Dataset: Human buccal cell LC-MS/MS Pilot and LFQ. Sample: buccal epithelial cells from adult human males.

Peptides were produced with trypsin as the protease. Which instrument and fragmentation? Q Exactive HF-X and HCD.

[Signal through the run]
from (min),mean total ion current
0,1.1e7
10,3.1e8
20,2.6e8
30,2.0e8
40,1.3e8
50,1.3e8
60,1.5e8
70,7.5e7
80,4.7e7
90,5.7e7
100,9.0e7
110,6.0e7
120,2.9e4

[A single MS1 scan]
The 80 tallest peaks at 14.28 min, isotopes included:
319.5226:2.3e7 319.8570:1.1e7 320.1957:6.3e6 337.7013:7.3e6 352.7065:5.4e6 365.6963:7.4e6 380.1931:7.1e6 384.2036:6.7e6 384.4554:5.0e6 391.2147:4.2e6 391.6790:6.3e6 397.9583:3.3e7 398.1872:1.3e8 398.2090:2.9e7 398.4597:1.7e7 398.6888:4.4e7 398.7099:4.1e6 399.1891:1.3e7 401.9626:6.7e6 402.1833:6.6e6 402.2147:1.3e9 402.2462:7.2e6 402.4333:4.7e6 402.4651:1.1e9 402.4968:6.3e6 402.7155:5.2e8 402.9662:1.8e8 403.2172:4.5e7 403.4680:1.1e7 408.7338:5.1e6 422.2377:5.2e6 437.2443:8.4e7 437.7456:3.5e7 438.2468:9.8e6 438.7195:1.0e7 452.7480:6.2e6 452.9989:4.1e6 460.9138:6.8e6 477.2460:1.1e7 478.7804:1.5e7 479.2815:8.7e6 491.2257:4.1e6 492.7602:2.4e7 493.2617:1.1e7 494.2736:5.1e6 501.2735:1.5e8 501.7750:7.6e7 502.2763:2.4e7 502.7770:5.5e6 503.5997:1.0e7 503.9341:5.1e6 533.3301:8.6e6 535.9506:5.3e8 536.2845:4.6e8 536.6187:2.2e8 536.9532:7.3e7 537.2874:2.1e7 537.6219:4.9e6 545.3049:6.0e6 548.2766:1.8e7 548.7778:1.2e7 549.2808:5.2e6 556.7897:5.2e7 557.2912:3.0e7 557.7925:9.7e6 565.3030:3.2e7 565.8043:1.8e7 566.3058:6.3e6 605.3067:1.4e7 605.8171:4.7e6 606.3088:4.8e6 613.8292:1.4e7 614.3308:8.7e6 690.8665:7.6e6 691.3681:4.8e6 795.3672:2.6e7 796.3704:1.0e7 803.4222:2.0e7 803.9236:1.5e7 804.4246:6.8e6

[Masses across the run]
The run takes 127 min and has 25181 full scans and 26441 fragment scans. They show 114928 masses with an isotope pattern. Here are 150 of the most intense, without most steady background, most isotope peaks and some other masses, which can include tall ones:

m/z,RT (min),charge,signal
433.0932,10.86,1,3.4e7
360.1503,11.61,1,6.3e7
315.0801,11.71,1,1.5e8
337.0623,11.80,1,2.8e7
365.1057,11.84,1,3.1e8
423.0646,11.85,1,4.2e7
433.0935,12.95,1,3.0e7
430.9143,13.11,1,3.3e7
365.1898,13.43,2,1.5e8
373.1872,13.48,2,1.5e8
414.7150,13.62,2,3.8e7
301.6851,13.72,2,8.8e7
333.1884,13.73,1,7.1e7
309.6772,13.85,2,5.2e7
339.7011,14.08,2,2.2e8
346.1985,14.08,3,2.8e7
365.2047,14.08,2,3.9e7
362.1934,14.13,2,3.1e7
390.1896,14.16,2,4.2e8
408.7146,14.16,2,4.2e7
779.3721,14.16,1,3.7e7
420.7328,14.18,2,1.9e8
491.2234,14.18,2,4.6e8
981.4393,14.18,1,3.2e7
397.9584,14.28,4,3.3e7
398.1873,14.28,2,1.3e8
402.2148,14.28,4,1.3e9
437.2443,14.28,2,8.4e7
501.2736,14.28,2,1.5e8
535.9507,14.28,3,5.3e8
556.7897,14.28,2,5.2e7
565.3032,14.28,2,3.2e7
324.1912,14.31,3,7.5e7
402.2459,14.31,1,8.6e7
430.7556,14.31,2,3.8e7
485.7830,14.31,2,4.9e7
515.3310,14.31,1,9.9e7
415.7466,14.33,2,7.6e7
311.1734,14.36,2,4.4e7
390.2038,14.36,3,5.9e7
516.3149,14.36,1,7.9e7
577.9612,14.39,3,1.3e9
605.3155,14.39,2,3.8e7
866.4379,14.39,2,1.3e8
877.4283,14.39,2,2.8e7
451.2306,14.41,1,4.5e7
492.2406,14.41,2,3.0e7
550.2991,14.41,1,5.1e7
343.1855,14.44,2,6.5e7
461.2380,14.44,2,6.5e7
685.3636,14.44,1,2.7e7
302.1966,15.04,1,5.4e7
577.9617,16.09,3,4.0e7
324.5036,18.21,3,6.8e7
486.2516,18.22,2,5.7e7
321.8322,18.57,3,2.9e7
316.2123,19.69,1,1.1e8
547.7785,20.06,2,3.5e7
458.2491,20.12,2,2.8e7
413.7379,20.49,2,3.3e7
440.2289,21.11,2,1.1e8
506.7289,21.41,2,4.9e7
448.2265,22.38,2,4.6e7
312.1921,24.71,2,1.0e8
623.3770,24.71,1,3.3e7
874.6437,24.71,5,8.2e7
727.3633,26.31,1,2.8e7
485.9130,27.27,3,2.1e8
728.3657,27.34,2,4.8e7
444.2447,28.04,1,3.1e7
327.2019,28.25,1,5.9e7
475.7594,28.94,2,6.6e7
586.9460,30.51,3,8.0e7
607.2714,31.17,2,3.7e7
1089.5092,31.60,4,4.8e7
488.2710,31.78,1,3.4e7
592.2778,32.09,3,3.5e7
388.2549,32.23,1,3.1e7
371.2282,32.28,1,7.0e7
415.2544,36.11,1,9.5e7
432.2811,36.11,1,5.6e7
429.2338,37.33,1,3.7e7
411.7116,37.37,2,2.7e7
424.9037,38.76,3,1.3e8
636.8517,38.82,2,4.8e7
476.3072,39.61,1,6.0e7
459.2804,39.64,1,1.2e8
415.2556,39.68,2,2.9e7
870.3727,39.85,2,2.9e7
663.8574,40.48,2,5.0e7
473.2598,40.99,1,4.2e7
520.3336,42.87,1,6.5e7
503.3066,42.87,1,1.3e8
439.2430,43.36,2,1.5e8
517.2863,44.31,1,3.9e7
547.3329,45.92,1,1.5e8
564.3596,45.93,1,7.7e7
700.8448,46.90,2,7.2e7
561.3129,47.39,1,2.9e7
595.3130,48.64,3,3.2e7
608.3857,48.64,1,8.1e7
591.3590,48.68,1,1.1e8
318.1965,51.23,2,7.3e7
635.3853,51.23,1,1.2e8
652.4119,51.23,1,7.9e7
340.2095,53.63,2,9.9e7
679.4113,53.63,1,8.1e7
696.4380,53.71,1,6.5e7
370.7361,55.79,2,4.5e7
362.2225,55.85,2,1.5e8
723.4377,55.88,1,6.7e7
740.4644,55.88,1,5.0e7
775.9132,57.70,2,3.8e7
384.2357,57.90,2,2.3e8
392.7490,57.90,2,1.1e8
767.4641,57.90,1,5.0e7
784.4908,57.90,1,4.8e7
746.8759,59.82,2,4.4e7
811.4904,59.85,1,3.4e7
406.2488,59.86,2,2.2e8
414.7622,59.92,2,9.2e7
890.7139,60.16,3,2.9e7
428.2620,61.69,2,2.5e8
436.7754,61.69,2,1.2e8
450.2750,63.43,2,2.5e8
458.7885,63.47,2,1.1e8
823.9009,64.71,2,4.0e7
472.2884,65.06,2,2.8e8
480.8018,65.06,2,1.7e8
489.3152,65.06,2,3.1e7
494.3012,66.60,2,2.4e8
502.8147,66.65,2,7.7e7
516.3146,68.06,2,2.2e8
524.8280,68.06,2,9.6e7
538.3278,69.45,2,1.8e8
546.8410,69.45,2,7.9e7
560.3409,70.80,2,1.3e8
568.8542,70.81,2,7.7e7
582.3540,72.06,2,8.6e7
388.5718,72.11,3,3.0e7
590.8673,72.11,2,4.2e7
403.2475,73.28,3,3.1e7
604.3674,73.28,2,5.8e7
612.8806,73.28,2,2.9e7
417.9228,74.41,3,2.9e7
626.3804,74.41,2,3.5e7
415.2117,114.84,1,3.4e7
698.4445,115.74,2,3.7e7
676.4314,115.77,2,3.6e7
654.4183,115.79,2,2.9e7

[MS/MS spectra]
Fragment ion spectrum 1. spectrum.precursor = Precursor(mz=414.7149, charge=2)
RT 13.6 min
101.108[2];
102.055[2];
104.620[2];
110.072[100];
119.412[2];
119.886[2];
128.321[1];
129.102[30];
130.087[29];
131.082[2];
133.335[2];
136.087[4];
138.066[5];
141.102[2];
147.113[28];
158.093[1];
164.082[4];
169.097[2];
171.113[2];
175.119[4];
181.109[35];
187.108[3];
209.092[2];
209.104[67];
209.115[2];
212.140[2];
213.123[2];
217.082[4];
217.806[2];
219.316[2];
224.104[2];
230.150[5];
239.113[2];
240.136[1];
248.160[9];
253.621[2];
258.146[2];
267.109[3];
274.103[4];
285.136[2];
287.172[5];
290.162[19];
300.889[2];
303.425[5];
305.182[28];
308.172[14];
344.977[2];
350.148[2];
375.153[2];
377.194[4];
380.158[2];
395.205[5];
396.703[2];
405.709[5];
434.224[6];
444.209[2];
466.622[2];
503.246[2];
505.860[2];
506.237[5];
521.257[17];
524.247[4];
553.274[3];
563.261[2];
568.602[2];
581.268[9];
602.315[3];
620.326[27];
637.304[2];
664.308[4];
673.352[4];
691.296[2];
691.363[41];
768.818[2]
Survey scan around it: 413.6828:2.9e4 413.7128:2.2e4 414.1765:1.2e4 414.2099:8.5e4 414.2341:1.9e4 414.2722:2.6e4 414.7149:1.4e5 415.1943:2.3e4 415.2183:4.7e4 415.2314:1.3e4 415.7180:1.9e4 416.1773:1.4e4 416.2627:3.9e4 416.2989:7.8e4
Putative peptide: HAVSEGTK
Confidence: 99%
Source protein: Histone H2B type 1-D (H2BC5, P58876) (or a close relative)
Assignments:
ion	m/z
imm. K	101.108
imm. E	102.055
imm. H	110.072
y1-H2O	129.102
y1-NH3	130.087
y1	147.113
int(VS-H2O)	169.097
int(AV)	171.113
a2	181.109
int(VS)	187.108
b2	209.104
int(SE)	217.082
y2-H2O	230.150
int(AVS-H2O)	240.136
y2	248.160
b5-H2O++	253.621
int(AVS)	258.146
int(SEG)	274.103
y3-H2O	287.172
b3-H2O	290.162
y3	305.182
b3	308.172
int(SEGT)	375.153
b4-H2O	377.194
b4	395.205
precursor-H2O++	405.709
y4	434.224
y5-H2O	503.246
b5-H2O	506.237
y5	521.257
b5	524.247
a6	553.274
b6-H2O	563.261
b6	581.268
y6-H2O	602.315
y6	620.326
b7-H2O	664.308
y7-H2O	673.352
y7	691.363

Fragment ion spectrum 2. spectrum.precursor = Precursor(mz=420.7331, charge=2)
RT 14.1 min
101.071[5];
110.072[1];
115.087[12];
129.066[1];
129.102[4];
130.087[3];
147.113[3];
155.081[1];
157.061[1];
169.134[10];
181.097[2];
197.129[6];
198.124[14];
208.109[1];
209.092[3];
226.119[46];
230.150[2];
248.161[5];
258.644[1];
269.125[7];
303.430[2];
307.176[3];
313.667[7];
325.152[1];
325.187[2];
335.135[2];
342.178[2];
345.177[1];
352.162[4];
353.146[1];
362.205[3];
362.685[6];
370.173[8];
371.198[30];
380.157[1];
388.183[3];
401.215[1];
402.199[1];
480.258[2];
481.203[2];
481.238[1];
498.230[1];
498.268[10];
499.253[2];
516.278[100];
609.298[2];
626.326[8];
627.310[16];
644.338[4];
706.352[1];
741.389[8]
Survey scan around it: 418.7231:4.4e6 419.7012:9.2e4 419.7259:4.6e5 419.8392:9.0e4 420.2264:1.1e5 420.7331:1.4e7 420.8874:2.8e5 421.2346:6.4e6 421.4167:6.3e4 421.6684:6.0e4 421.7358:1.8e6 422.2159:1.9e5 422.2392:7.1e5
Putative peptide: VPQPGNTK
Confidence: 99%
Source protein: Small proline-rich protein 3 (SPRR3, Q9UBC9)
Assignments:
ion	m/z
imm. Q	101.071
y1-H2O	129.102
y1-NH3	130.087
y1	147.113
int(PG)	155.081
a2	169.134
b2	197.129
int(PQ-CO)	198.124
int(PQ)	226.119
y2-H2O	230.150
y2	248.161
y5++	258.644
int(PGN)	269.125
b3-H2O	307.176
y6-H2O++	313.667
b3	325.187
y3-NH3	345.177
y3	362.205
y7-NH3++	362.685
int(PGNT)	370.173
y7++	371.198
y4-H2O	401.215
y4-NH3	402.199
y5-H2O	498.268
y5-NH3	499.253
y5	516.278
y6-H2O	626.326
y6-NH3	627.310
y6	644.338
y7	741.389

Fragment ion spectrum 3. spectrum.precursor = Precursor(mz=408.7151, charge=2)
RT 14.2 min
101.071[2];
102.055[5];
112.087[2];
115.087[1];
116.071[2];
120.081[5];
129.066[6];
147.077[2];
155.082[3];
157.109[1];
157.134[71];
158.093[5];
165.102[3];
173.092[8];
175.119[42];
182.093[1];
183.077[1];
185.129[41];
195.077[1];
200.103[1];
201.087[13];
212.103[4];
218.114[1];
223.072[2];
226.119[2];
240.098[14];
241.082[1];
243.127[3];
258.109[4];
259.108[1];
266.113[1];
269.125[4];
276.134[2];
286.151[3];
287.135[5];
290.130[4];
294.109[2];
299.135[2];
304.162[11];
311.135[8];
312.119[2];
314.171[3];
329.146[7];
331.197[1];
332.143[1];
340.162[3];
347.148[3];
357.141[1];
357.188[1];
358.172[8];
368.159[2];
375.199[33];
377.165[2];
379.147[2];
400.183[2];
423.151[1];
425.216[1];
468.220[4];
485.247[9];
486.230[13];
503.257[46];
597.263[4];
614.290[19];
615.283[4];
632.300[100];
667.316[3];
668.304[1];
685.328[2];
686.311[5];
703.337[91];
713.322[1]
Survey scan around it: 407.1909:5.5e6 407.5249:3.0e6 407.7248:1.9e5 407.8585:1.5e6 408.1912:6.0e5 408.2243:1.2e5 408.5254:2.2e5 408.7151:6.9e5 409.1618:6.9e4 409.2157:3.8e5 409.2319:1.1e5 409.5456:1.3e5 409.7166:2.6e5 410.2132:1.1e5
Putative peptide: LAEQAER
Confidence: 99%
Source protein: 14-3-3 protein sigma (SFN, P31947) (or a close relative)
Assignments:
ion	m/z
imm. Q	101.071
imm. E	102.055
imm. R-NH3	112.087
y1-H2O	157.109
a2	157.134
y1-NH3	158.093
int(AE-CO)	173.092
y1	175.119
int(AE-H2O)	183.077
b2	185.129
int(QA)	200.103
int(AE)	201.087
int(EQ-H2O)	240.098
y4-H2O++	243.127
int(EQ)	258.109
y2-H2O	286.151
y2-NH3	287.135
y2	304.162
int(AEQ-H2O)	311.135
b3	314.171
int(AEQ)	329.146
y3-H2O	357.188
y3-NH3	358.172
y3	375.199
int(AEQA)	400.183
y4-H2O	485.247
y4-NH3	486.230
y4	503.257
y5-H2O	614.290
y5	632.300
y6-H2O	685.328
y6-NH3	686.311
y6	703.337

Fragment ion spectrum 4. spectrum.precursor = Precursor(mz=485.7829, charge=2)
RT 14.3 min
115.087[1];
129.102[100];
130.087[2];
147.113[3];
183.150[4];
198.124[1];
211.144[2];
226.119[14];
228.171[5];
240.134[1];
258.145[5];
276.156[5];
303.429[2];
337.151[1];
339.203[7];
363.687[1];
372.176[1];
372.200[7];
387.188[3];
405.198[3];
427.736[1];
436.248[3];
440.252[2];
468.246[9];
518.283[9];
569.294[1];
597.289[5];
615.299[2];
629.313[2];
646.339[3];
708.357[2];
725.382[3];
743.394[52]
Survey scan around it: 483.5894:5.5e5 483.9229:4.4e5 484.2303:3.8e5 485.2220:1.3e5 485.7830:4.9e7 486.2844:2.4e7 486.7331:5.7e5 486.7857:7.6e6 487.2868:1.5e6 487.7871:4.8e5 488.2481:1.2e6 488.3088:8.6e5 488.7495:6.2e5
Putative peptide: VKPQLEEK
Confidence: 99%
Source protein: Cystatin-A (CSTA, P01040)
Assignments:
ion	m/z
y1-H2O	129.102
y1-NH3	130.087
y1	147.113
int(PQ-CO)	198.124
b2-NH3	211.144
int(PQ)	226.119
b2	228.171
y2-H2O	258.145
y2	276.156
b6-H2O++	339.203
y6-NH3++	363.687
int(LEE)	372.176
y6++	372.200
y3-H2O	387.188
y3	405.198
y7-NH3++	427.736
y7++	436.248
int(PQLE)	468.246
y4	518.283
int(PQLEE)	597.289
y5-NH3	629.313
y5	646.339
y6-H2O	725.382
y6	743.394

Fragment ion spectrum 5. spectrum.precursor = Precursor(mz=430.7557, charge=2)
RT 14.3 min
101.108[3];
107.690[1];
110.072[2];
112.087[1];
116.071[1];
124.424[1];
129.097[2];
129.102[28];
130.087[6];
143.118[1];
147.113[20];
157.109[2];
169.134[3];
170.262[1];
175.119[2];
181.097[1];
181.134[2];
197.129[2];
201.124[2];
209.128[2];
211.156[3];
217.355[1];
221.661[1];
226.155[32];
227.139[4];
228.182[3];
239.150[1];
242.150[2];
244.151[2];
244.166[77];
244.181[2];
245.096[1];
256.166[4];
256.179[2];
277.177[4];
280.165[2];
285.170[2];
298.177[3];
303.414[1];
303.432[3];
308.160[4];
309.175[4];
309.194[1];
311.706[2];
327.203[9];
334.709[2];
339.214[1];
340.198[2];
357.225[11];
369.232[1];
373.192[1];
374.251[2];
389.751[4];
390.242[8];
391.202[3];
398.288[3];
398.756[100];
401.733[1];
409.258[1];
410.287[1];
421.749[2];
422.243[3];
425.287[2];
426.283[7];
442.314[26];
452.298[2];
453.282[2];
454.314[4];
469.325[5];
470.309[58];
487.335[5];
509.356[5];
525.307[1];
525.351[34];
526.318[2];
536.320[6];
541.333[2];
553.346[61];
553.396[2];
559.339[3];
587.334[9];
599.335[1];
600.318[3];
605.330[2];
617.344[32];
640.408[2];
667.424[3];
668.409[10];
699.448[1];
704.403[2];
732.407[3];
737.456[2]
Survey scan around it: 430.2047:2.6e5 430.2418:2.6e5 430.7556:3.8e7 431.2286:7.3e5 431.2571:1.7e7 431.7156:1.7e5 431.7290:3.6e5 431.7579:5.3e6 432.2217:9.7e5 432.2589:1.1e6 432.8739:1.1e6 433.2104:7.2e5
Putative peptide: RVTIM(ox)PK
Confidence: 99%
Source protein: Histone H3.3 (H3-3A, P84243) (or a close relative)
Assignments:
ion	m/z
imm. K	101.108
imm. R-NH3	112.087
y1-H2O	129.102
y1-NH3	130.087
y1	147.113
y2-H2O	226.155
y2-NH3	227.139
a2	228.182
b2-NH3	239.150
y2	244.166
b2	256.179
b5++	309.175
y3-CH4SO	327.203
b3-H2O	339.214
b3-NH3	340.198
b3	357.225
y3-H2O	373.192
y3	391.202
precursor-CH4SO++	398.756
precursor-H2O++	421.749
precursor-NH3++	422.243
a4	442.314
b4-H2O	452.298
b4-NH3	453.282
b4	470.309
y5-CH4SO	541.333
b5-CH4SO	553.346
b5-H2O	599.335
b5-NH3	600.318
y5	605.330
b5	617.344
y6-CH4SO	640.408
y6	704.403

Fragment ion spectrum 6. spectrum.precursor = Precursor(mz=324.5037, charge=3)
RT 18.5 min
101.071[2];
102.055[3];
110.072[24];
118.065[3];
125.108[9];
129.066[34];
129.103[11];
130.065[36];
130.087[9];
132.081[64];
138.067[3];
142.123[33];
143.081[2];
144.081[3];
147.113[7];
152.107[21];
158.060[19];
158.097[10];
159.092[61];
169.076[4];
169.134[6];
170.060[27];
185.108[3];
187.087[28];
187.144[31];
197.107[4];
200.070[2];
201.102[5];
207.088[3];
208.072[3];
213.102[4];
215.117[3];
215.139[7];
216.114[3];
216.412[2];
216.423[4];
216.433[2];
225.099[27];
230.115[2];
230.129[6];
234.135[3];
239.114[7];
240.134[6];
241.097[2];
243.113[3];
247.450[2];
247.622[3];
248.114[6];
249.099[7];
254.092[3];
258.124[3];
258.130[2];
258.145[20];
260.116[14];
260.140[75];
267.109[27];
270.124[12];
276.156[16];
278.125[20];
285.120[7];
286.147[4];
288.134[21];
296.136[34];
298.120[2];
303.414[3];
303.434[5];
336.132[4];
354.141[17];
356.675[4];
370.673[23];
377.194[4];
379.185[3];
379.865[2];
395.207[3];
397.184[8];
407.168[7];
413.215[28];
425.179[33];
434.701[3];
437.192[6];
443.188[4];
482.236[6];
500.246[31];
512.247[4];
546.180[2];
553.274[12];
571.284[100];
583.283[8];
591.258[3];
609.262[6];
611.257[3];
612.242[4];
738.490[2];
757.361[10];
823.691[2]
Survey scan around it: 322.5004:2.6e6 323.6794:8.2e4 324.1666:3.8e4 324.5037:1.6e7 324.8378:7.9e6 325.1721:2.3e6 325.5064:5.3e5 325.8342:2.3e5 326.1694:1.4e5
Putative peptide: LTWASHEK
Confidence: 99%
Source protein: Protein S100-A9 (S100A9, P06702)
Assignments:
ion	m/z
imm. E	102.055
imm. H	110.072
y1-H2O	129.103
y1-NH3	130.087
y1	147.113
imm. W	159.092
a2	187.144
b2	215.139
y2-H2O	258.145
y2	276.156
int(ASH-H2O)	278.125
y5++	286.147
int(ASH)	296.136
int(SHE-H2O)	336.132
int(SHE)	354.141
y6-NH3++	370.673
y6++	379.185
y3-H2O	395.207
y3	413.215
int(ASHE)	425.179
y4-H2O	482.236
y4	500.246
y5-H2O	553.274
y5	571.284
y6	757.361

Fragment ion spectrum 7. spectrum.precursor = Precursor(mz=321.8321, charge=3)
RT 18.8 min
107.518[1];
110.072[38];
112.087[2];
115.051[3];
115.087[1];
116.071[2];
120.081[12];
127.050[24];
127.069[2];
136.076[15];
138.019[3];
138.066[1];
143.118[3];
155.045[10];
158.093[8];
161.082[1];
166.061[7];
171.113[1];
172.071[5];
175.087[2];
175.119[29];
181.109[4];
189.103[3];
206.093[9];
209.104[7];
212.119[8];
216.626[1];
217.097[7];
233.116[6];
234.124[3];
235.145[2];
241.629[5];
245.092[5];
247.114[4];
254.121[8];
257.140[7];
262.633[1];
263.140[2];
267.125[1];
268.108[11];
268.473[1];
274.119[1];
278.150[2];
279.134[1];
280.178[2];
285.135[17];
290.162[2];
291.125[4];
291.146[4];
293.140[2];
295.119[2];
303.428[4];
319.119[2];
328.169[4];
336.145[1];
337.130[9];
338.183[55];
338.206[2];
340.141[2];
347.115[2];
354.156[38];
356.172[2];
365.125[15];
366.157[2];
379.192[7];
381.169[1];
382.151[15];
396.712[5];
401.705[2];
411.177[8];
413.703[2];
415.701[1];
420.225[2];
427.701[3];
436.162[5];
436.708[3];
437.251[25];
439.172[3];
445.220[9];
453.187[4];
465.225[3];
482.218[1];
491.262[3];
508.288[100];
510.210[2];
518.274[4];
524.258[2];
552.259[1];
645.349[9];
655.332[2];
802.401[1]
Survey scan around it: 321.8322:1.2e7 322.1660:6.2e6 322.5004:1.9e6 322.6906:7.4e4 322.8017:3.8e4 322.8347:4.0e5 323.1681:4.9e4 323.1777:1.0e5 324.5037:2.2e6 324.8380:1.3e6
Putative peptide: GNFHAVYR
Confidence: 99%
Source protein: Protein S100-A8 (S100A8, P05109)
Assignments:
ion	m/z
imm. H	110.072
imm. R-NH3	112.087
imm. F	120.081
imm. Y	136.076
int(AV-CO)	143.118
b2-NH3	155.045
y1-NH3	158.093
y2-NH3++	161.082
int(AV)	171.113
b2	172.071
y1	175.119
int(HA-CO)	181.109
int(HA)	209.104
int(VY-CO)	235.145
int(FH-CO)	257.140
int(VY)	263.140
int(FH)	285.135
a3	291.146
y2	338.183
int(FHA)	356.172
y6++	396.712
y3-NH3	420.225
y3	437.251
b4-NH3	439.172
y7-NH3++	445.220
y4-NH3	491.262
y4	508.288
b5-NH3	510.210
y5	645.349

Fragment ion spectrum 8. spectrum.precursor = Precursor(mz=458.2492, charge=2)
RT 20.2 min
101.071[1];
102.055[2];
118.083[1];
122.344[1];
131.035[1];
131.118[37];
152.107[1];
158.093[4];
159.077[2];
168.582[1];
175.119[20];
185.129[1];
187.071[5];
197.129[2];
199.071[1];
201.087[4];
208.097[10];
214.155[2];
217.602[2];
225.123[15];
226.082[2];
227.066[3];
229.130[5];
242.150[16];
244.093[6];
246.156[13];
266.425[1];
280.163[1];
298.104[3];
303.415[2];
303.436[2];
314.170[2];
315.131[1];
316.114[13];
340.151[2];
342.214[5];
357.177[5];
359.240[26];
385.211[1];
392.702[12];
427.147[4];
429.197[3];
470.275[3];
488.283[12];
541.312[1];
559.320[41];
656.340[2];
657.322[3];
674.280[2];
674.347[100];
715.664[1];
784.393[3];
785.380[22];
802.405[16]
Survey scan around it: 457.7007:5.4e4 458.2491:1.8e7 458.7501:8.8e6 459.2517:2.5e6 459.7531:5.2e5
Putative peptide: LQDAEIAR
Confidence: 99%
Source protein: Protein S100-A6 (S100A6, P06703)
Assignments:
ion	m/z
imm. Q	101.071
imm. E	102.055
y1-NH3	158.093
int(DA-CO)	159.077
y1	175.119
int(IA)	185.129
int(DA)	187.071
int(AE)	201.087
a2	214.155
b2-NH3	225.123
y2-NH3	229.130
b2	242.150
int(QD)	244.093
y2	246.156
y5++	280.163
int(DAE-H2O)	298.104
int(AEI)	314.170
int(QDA)	315.131
int(DAE)	316.114
b3-NH3	340.151
y3-NH3	342.214
b3	357.177
y3	359.240
int(AEIA)	385.211
y7-H2O++	392.702
int(DAEI)	429.197
y4-H2O	470.275
y4	488.283
y5-H2O	541.312
y5	559.320
y6-H2O	656.340
y6-NH3	657.322
y6	674.347
y7-H2O	784.393
y7-NH3	785.380
y7	802.405

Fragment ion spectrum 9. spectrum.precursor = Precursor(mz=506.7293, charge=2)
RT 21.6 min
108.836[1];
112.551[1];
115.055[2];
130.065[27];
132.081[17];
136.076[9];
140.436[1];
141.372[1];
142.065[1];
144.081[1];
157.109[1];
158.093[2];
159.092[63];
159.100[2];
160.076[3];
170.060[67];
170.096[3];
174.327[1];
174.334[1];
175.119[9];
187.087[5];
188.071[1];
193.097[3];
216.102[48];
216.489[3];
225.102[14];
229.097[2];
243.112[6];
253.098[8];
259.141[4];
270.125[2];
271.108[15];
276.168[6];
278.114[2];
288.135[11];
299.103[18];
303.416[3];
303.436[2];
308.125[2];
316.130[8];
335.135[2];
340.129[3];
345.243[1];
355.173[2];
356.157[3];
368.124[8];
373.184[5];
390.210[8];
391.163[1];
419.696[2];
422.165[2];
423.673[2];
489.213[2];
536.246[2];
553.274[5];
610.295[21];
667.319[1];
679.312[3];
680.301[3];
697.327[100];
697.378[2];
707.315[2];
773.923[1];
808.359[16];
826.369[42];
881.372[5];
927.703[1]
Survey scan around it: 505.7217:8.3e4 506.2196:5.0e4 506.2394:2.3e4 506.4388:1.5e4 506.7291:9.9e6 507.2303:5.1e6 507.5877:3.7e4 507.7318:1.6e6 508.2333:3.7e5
Putative peptide: WESGYNTR
Confidence: 99%
Source protein: Lysozyme C (LYZ, P61626)
Assignments:
ion	m/z
imm. Y	136.076
y1-H2O	157.109
y1-NH3	158.093
imm. W	159.092
y1	175.119
y2-NH3	259.141
y2	276.168
int(YN)	278.114
a2	288.135
int(SGY)	308.125
b2	316.130
int(GYN)	335.135
y3-NH3	373.184
y3	390.210
int(SGYN)	422.165
y4-NH3	536.246
y4	553.274
y5	610.295
y6-H2O	679.312
y6-NH3	680.301
y6	697.327
y7-H2O	808.359
y7	826.369

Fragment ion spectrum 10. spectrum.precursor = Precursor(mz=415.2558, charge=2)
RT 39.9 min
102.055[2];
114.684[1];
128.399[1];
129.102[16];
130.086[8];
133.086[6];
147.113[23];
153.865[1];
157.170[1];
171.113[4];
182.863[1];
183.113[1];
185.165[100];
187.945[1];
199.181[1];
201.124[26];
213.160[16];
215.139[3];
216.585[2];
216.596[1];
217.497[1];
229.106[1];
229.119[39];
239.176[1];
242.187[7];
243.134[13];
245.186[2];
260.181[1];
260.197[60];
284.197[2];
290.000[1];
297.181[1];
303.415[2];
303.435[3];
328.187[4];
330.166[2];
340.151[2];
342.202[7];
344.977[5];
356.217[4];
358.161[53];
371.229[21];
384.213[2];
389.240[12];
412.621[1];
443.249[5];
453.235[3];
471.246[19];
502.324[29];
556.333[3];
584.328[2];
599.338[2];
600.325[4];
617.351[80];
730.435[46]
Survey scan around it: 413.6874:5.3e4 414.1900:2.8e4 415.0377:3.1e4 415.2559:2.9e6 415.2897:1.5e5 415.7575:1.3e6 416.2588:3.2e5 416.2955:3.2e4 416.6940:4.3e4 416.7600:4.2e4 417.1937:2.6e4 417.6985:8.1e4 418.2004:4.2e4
Putative peptide: VLDLELK
Confidence: 99%
Source protein: Annexin A1 (ANXA1, P04083)
Assignments:
ion	m/z
imm. E	102.055
y1-H2O	129.102
y1-NH3	130.086
y1	147.113
a2	185.165
int(LD-CO)	201.124
b2	213.160
int(LE-CO)	215.139
int(LD)	229.119
y2-H2O	242.187
int(LE)	243.134
y2	260.197
b3	328.187
int(DLE-H2O)	340.151
int(LDL)	342.202
int(LEL)	356.217
int(DLE)	358.161
y3-H2O	371.229
y3	389.240
int(LDLE)	471.246
y4	502.324
y5-H2O	599.338
y5-NH3	600.325
y5	617.351
y6	730.435

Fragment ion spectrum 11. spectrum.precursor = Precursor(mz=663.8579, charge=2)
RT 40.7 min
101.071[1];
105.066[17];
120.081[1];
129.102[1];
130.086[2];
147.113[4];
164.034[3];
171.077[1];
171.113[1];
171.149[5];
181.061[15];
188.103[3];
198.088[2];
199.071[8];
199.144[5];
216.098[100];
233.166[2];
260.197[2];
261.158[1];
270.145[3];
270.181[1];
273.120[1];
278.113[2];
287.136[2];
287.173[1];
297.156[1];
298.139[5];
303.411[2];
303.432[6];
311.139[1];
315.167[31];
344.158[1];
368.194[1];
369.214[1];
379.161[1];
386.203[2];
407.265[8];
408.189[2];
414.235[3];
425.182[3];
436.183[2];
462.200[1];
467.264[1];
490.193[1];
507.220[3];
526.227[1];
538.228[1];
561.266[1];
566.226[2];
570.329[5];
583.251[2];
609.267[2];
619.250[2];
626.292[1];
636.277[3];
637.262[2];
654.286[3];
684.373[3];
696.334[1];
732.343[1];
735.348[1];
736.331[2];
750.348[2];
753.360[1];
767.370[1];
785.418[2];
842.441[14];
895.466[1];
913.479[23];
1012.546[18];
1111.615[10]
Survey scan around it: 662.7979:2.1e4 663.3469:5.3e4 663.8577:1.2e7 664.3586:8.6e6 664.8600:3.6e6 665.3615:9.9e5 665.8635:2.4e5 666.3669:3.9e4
Putative peptide: SQVVAGTNYFIK
Confidence: 99%
Source protein: Cystatin-B (CSTB, P04080)
Assignments:
ion	m/z
imm. Q	101.071
imm. F	120.081
y1-H2O	129.102
y1-NH3	130.086
y1	147.113
int(VA)	171.113
int(VV-CO)	171.149
a2	188.103
b2-H2O	198.088
b2-NH3	199.071
int(VV)	199.144
b2	216.098
int(FI-CO)	233.166
y2	260.197
int(FI)	261.158
int(VVA)	270.181
int(GTN)	273.120
int(NY)	278.113
a3	287.173
b3-H2O	297.156
b3-NH3	298.139
int(YF)	311.139
b3	315.167
int(AGTN)	344.158
int(TNY)	379.161
y3	407.265
b4	414.235
int(NYF)	425.182
int(GTNY)	436.183
b5-H2O	467.264
int(TNYF)	526.227
y4	570.329
y5	684.373
y6	785.418
y7	842.441
y8-H2O	895.466
y8	913.479
y9	1012.546
y10	1111.615

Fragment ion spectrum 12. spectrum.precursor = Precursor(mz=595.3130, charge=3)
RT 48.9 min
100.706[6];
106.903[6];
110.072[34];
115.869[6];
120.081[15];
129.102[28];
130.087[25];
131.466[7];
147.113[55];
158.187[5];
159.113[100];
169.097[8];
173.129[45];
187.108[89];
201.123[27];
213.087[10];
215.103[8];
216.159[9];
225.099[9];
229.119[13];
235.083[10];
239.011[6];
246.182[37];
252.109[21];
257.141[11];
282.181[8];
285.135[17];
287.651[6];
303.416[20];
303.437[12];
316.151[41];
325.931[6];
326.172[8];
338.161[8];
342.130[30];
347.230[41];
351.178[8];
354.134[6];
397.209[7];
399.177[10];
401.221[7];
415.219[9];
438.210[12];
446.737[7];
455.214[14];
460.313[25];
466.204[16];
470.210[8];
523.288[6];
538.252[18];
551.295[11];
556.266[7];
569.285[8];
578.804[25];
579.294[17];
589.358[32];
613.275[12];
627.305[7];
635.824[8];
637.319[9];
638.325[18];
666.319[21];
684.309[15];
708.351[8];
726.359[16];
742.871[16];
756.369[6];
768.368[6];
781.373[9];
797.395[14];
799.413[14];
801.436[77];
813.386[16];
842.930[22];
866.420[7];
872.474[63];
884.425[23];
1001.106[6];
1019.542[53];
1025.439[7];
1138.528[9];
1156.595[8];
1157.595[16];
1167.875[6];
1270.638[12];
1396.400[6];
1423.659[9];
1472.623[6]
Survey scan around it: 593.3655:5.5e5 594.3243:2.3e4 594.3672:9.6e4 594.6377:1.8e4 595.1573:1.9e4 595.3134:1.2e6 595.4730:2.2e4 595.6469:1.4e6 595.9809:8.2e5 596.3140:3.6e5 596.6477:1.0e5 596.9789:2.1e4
Putative peptide: VSLDVNHFAPDELTVK
Confidence: 99%
Source protein: Heat shock protein beta-1 (HSPB1, P04792)
Assignments:
ion	m/z
imm. H	110.072
imm. F	120.081
y1-H2O	129.102
y1-NH3	130.087
y1	147.113
a2	159.113
b2-H2O	169.097
int(SL-CO)	173.129
b2	187.108
int(SL)	201.123
int(PD)	213.087
int(DV)	215.103
int(LD)	229.119
y2	246.182
int(NH)	252.109
int(HF-CO)	257.141
b3-H2O	282.181
int(HF)	285.135
int(SLD)	316.151
int(PDE)	342.130
y3	347.230
int(VNH)	351.178
b4-H2O	397.209
int(NHF)	399.177
y7++	401.221
b4	415.219
int(PDEL)	455.214
y4	460.313
int(DVNH)	466.204
int(PDELT)	556.266
y10++	578.804
y5	589.358
y11++	635.824
y13++	742.871
y14++	799.413
y7	801.436
y15++	842.930
y8	872.474
y9	1019.542
y10	1156.595
y11	1270.638

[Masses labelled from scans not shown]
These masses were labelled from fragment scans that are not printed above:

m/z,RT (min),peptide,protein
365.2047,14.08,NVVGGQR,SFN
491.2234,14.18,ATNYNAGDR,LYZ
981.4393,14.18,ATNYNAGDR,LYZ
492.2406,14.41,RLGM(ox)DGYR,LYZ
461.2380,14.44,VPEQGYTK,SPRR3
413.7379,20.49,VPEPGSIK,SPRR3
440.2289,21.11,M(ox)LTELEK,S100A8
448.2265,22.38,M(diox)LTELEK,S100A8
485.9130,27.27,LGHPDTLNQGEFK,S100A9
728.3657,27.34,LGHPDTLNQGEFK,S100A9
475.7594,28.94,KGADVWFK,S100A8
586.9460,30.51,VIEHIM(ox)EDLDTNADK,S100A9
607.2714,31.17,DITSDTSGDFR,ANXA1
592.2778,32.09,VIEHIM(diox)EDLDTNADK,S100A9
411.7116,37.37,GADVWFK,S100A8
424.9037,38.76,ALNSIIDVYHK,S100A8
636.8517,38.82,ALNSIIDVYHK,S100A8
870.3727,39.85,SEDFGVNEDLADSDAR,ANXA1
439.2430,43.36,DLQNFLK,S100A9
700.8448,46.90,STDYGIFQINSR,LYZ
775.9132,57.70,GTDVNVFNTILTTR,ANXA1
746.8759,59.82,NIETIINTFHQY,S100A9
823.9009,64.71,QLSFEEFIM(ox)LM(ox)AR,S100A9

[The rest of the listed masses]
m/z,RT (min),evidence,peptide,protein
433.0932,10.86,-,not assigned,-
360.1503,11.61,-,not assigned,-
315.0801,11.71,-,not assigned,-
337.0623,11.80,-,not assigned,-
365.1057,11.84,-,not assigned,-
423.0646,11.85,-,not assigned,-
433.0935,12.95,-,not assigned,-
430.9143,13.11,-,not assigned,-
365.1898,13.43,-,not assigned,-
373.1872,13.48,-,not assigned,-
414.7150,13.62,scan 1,HAVSEGTK,H2BC5 (or a close relative)
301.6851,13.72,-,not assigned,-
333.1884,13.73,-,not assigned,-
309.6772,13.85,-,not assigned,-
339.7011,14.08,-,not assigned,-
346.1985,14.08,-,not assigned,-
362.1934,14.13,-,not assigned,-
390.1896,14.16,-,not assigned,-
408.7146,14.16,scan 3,LAEQAER,SFN (or a close relative)
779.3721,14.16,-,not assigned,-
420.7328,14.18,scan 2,VPQPGNTK,SPRR3
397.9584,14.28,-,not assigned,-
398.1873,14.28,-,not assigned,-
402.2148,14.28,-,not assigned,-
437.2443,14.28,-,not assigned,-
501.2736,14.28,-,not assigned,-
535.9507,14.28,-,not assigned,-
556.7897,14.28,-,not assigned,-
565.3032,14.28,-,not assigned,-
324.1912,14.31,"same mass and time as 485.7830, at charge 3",VKPQLEEK,CSTA
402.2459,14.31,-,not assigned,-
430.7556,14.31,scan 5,RVTIM(ox)PK,H3-3A (or a close relative)
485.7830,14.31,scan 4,VKPQLEEK,CSTA
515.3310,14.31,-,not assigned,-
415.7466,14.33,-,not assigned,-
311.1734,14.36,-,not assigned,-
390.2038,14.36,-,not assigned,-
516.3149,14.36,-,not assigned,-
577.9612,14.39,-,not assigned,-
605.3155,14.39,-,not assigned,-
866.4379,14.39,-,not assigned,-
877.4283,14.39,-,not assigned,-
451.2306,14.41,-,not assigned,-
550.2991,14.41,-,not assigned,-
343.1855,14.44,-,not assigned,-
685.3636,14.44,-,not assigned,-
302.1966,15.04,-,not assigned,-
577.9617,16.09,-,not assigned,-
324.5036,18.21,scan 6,LTWASHEK,S100A9
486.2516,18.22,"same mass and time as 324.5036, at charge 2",LTWASHEK,S100A9
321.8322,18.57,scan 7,GNFHAVYR,S100A8
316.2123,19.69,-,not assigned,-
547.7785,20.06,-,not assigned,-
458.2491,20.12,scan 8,LQDAEIAR,S100A6
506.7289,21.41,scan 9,WESGYNTR,LYZ
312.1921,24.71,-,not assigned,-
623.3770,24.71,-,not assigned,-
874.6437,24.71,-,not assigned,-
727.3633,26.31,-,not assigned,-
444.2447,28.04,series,"probably a PEG-type polymer or detergent, one of a series 44.026 Da apart in neutral mass",-
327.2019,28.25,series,"probably a PEG-type polymer or detergent, one of a series 44.026 Da apart in neutral mass",-
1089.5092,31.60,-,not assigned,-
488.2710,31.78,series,"probably a PEG-type polymer or detergent, one of a series 44.026 Da apart in neutral mass",-
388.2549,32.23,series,"probably a PEG-type polymer or detergent, one of a series 44.026 Da apart in neutral mass",-
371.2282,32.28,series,"probably a PEG-type polymer or detergent, one of a series 44.026 Da apart in neutral mass",-
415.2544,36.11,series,"probably a PEG-type polymer or detergent, one of a series 44.026 Da apart in neutral mass",-
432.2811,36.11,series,"probably a PEG-type polymer or detergent, one of a series 44.026 Da apart in neutral mass",-
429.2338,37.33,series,"probably a PEG-type polymer or detergent, one of a series 44.026 Da apart in neutral mass",-
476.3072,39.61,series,"probably a PEG-type polymer or detergent, one of a series 44.026 Da apart in neutral mass",-
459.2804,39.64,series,"probably a PEG-type polymer or detergent, one of a series 44.026 Da apart in neutral mass",-
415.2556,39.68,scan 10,VLDLELK,ANXA1
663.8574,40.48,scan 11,SQVVAGTNYFIK,CSTB
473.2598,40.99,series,"probably a PEG-type polymer or detergent, one of a series 44.026 Da apart in neutral mass",-
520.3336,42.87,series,"probably a PEG-type polymer or detergent, one of a series 44.026 Da apart in neutral mass",-
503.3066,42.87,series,"probably a PEG-type polymer or detergent, one of a series 44.026 Da apart in neutral mass",-
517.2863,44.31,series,"probably a PEG-type polymer or detergent, one of a series 44.026 Da apart in neutral mass",-
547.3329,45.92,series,"probably a PEG-type polymer or detergent, one of a series 44.026 Da apart in neutral mass",-
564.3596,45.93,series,"probably a PEG-type polymer or detergent, one of a series 44.026 Da apart in neutral mass",-
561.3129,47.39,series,"probably a PEG-type polymer or detergent, one of a series 44.026 Da apart in neutral mass",-
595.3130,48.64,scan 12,VSLDVNHFAPDELTVK,HSPB1
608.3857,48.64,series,"probably a PEG-type polymer or detergent, one of a series 44.026 Da apart in neutral mass",-
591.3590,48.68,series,"probably a PEG-type polymer or detergent, one of a series 44.026 Da apart in neutral mass",-
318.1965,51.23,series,"probably a PEG-type polymer or detergent, one of a series 44.026 Da apart in neutral mass",-
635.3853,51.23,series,"probably a PEG-type polymer or detergent, one of a series 44.026 Da apart in neutral mass",-
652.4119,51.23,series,"probably a PEG-type polymer or detergent, one of a series 44.026 Da apart in neutral mass",-
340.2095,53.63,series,"probably a PEG-type polymer or detergent, one of a series 44.026 Da apart in neutral mass",-
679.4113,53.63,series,"probably a PEG-type polymer or detergent, one of a series 44.026 Da apart in neutral mass",-
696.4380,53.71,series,"probably a PEG-type polymer or detergent, one of a series 44.026 Da apart in neutral mass",-
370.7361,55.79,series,"probably a PEG-type polymer or detergent, one of a series 44.026 Da apart in neutral mass",-
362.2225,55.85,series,"probably a PEG-type polymer or detergent, one of a series 44.026 Da apart in neutral mass",-
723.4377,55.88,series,"probably a PEG-type polymer or detergent, one of a series 44.026 Da apart in neutral mass",-
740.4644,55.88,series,"probably a PEG-type polymer or detergent, one of a series 44.026 Da apart in neutral mass",-
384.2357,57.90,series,"probably a PEG-type polymer or detergent, one of a series 44.026 Da apart in neutral mass",-
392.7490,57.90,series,"probably a PEG-type polymer or detergent, one of a series 44.026 Da apart in neutral mass",-
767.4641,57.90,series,"probably a PEG-type polymer or detergent, one of a series 44.026 Da apart in neutral mass",-
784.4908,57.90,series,"probably a PEG-type polymer or detergent, one of a series 44.026 Da apart in neutral mass",-
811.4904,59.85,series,"probably a PEG-type polymer or detergent, one of a series 44.026 Da apart in neutral mass",-
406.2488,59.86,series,"probably a PEG-type polymer or detergent, one of a series 44.026 Da apart in neutral mass",-
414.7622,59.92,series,"probably a PEG-type polymer or detergent, one of a series 44.026 Da apart in neutral mass",-
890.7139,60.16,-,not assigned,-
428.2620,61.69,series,"probably a PEG-type polymer or detergent, one of a series 44.026 Da apart in neutral mass",-
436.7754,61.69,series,"probably a PEG-type polymer or detergent, one of a series 44.026 Da apart in neutral mass",-
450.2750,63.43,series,"probably a PEG-type polymer or detergent, one of a series 44.026 Da apart in neutral mass",-
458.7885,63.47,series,"probably a PEG-type polymer or detergent, one of a series 44.026 Da apart in neutral mass",-
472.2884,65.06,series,"probably a PEG-type polymer or detergent, one of a series 44.026 Da apart in neutral mass",-
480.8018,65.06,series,"probably a PEG-type polymer or detergent, one of a series 44.026 Da apart in neutral mass",-
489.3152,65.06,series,"probably a PEG-type polymer or detergent, one of a series 44.026 Da apart in neutral mass",-
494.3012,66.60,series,"probably a PEG-type polymer or detergent, one of a series 44.026 Da apart in neutral mass",-
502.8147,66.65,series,"probably a PEG-type polymer or detergent, one of a series 44.026 Da apart in neutral mass",-
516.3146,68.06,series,"probably a PEG-type polymer or detergent, one of a series 44.026 Da apart in neutral mass",-
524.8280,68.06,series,"probably a PEG-type polymer or detergent, one of a series 44.026 Da apart in neutral mass",-
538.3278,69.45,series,"probably a PEG-type polymer or detergent, one of a series 44.026 Da apart in neutral mass",-
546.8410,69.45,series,"probably a PEG-type polymer or detergent, one of a series 44.026 Da apart in neutral mass",-
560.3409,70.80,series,"probably a PEG-type polymer or detergent, one of a series 44.026 Da apart in neutral mass",-
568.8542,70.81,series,"probably a PEG-type polymer or detergent, one of a series 44.026 Da apart in neutral mass",-
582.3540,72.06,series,"probably a PEG-type polymer or detergent, one of a series 44.026 Da apart in neutral mass",-
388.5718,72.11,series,"probably a PEG-type polymer or detergent, one of a series 44.026 Da apart in neutral mass",-
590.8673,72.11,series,"probably a PEG-type polymer or detergent, one of a series 44.026 Da apart in neutral mass",-
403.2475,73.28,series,"probably a PEG-type polymer or detergent, one of a series 44.026 Da apart in neutral mass",-
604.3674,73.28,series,"probably a PEG-type polymer or detergent, one of a series 44.026 Da apart in neutral mass",-
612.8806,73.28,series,"probably a PEG-type polymer or detergent, one of a series 44.026 Da apart in neutral mass",-
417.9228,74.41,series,"probably a PEG-type polymer or detergent, one of a series 44.026 Da apart in neutral mass",-
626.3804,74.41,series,"probably a PEG-type polymer or detergent, one of a series 44.026 Da apart in neutral mass",-
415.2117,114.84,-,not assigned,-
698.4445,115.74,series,"probably a PEG-type polymer or detergent, one of a series 44.026 Da apart in neutral mass",-
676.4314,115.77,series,"probably a PEG-type polymer or detergent, one of a series 44.026 Da apart in neutral mass",-
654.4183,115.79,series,"probably a PEG-type polymer or detergent, one of a series 44.026 Da apart in neutral mass",-

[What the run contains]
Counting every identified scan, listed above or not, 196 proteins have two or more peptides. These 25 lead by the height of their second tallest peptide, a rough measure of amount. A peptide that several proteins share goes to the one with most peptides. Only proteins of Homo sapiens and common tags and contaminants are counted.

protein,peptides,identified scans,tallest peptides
"Protein S100-A9 (S100A9, P06702)",18,129,2.1e8 1.5e8 8.0e7
"Protein S100-A8 (S100A8, P05109)",13,72,1.3e8 1.1e8 6.6e7
"Lysozyme C (LYZ, P61626)",10,24,4.6e8 7.2e7 4.9e7
"Small proline-rich protein 3 (SPRR3, Q9UBC9)",13,25,1.9e8 6.5e7 3.3e7
"14-3-3 protein sigma (SFN, P31947)",14,19,4.2e7 3.9e7 1.4e7
"Annexin A1 (ANXA1, P04083)",31,64,3.8e7 3.7e7 3.7e7
"Cystatin-B (CSTB, P04080)",11,36,5.0e7 3.4e7 2.4e7
"Trypsin (P00761, Sus scrofa), a common contaminant",4,15,6.1e7 2.6e7 2.1e7
"Keratin, type II cytoskeletal 1 (KRT1, P04264), a common contaminant",26,52,6.8e7 2.5e7 1.4e7
"Cystatin-A (CSTA, P01040)",12,18,4.9e7 2.5e7 2.1e7
"Histone H2B type 1-D (H2BC5, P58876) (or a close relative)",6,10,3.8e7 2.4e7 1.4e7
"Heat shock protein beta-1 (HSPB1, P04792)",18,42,3.2e7 2.3e7 1.8e7
"Histone H2A type 2-A (H2AC18, Q6FI13) (or a close relative)",7,15,2.4e7 1.5e7 1.4e7
"Thioredoxin (TXN, P10599)",7,12,2.2e7 1.5e7 8.9e6
"Keratin, type I cytoskeletal 10 (KRT10, P13645), a common contaminant",24,33,2.5e7 1.2e7 9.4e6
"Cornulin (CRNN, Q9UBG3)",14,20,1.4e7 1.1e7 1.1e7
"Calmodulin-like protein 3 (CALML3, P27482)",6,9,1.0e7 9.2e6 8.1e6
"Albumin (ALB, P02768)",18,25,1.1e7 9.0e6 8.4e6
"Suprabasin (SBSN, Q6UWP8)",13,14,8.6e6 7.7e6 5.4e6
"Histone H4 (H4C1, P62805)",6,12,7.4e6 7.2e6 5.1e6
"Keratin, type I cytoskeletal 9 (KRT9, P35527), a common contaminant",17,26,3.1e7 7.1e6 5.9e6
"Calmodulin-1 (CALM1, P0DP23)",4,5,7.5e6 6.6e6 4.8e6
"Alpha-amylase 1A (AMY1A, P0DUB6)",18,31,7.3e6 6.2e6 4.6e6
"Glutathione S-transferase class-mu 26 kDa isozyme (P08515, Schistosoma japonicum)",11,15,6.1e6 5.8e6 3.3e6
"Pancreatic adenocarcinoma up-regulated factor (ZG16B, Q96DA0)",6,7,6.9e6 5.4e6 2.6e6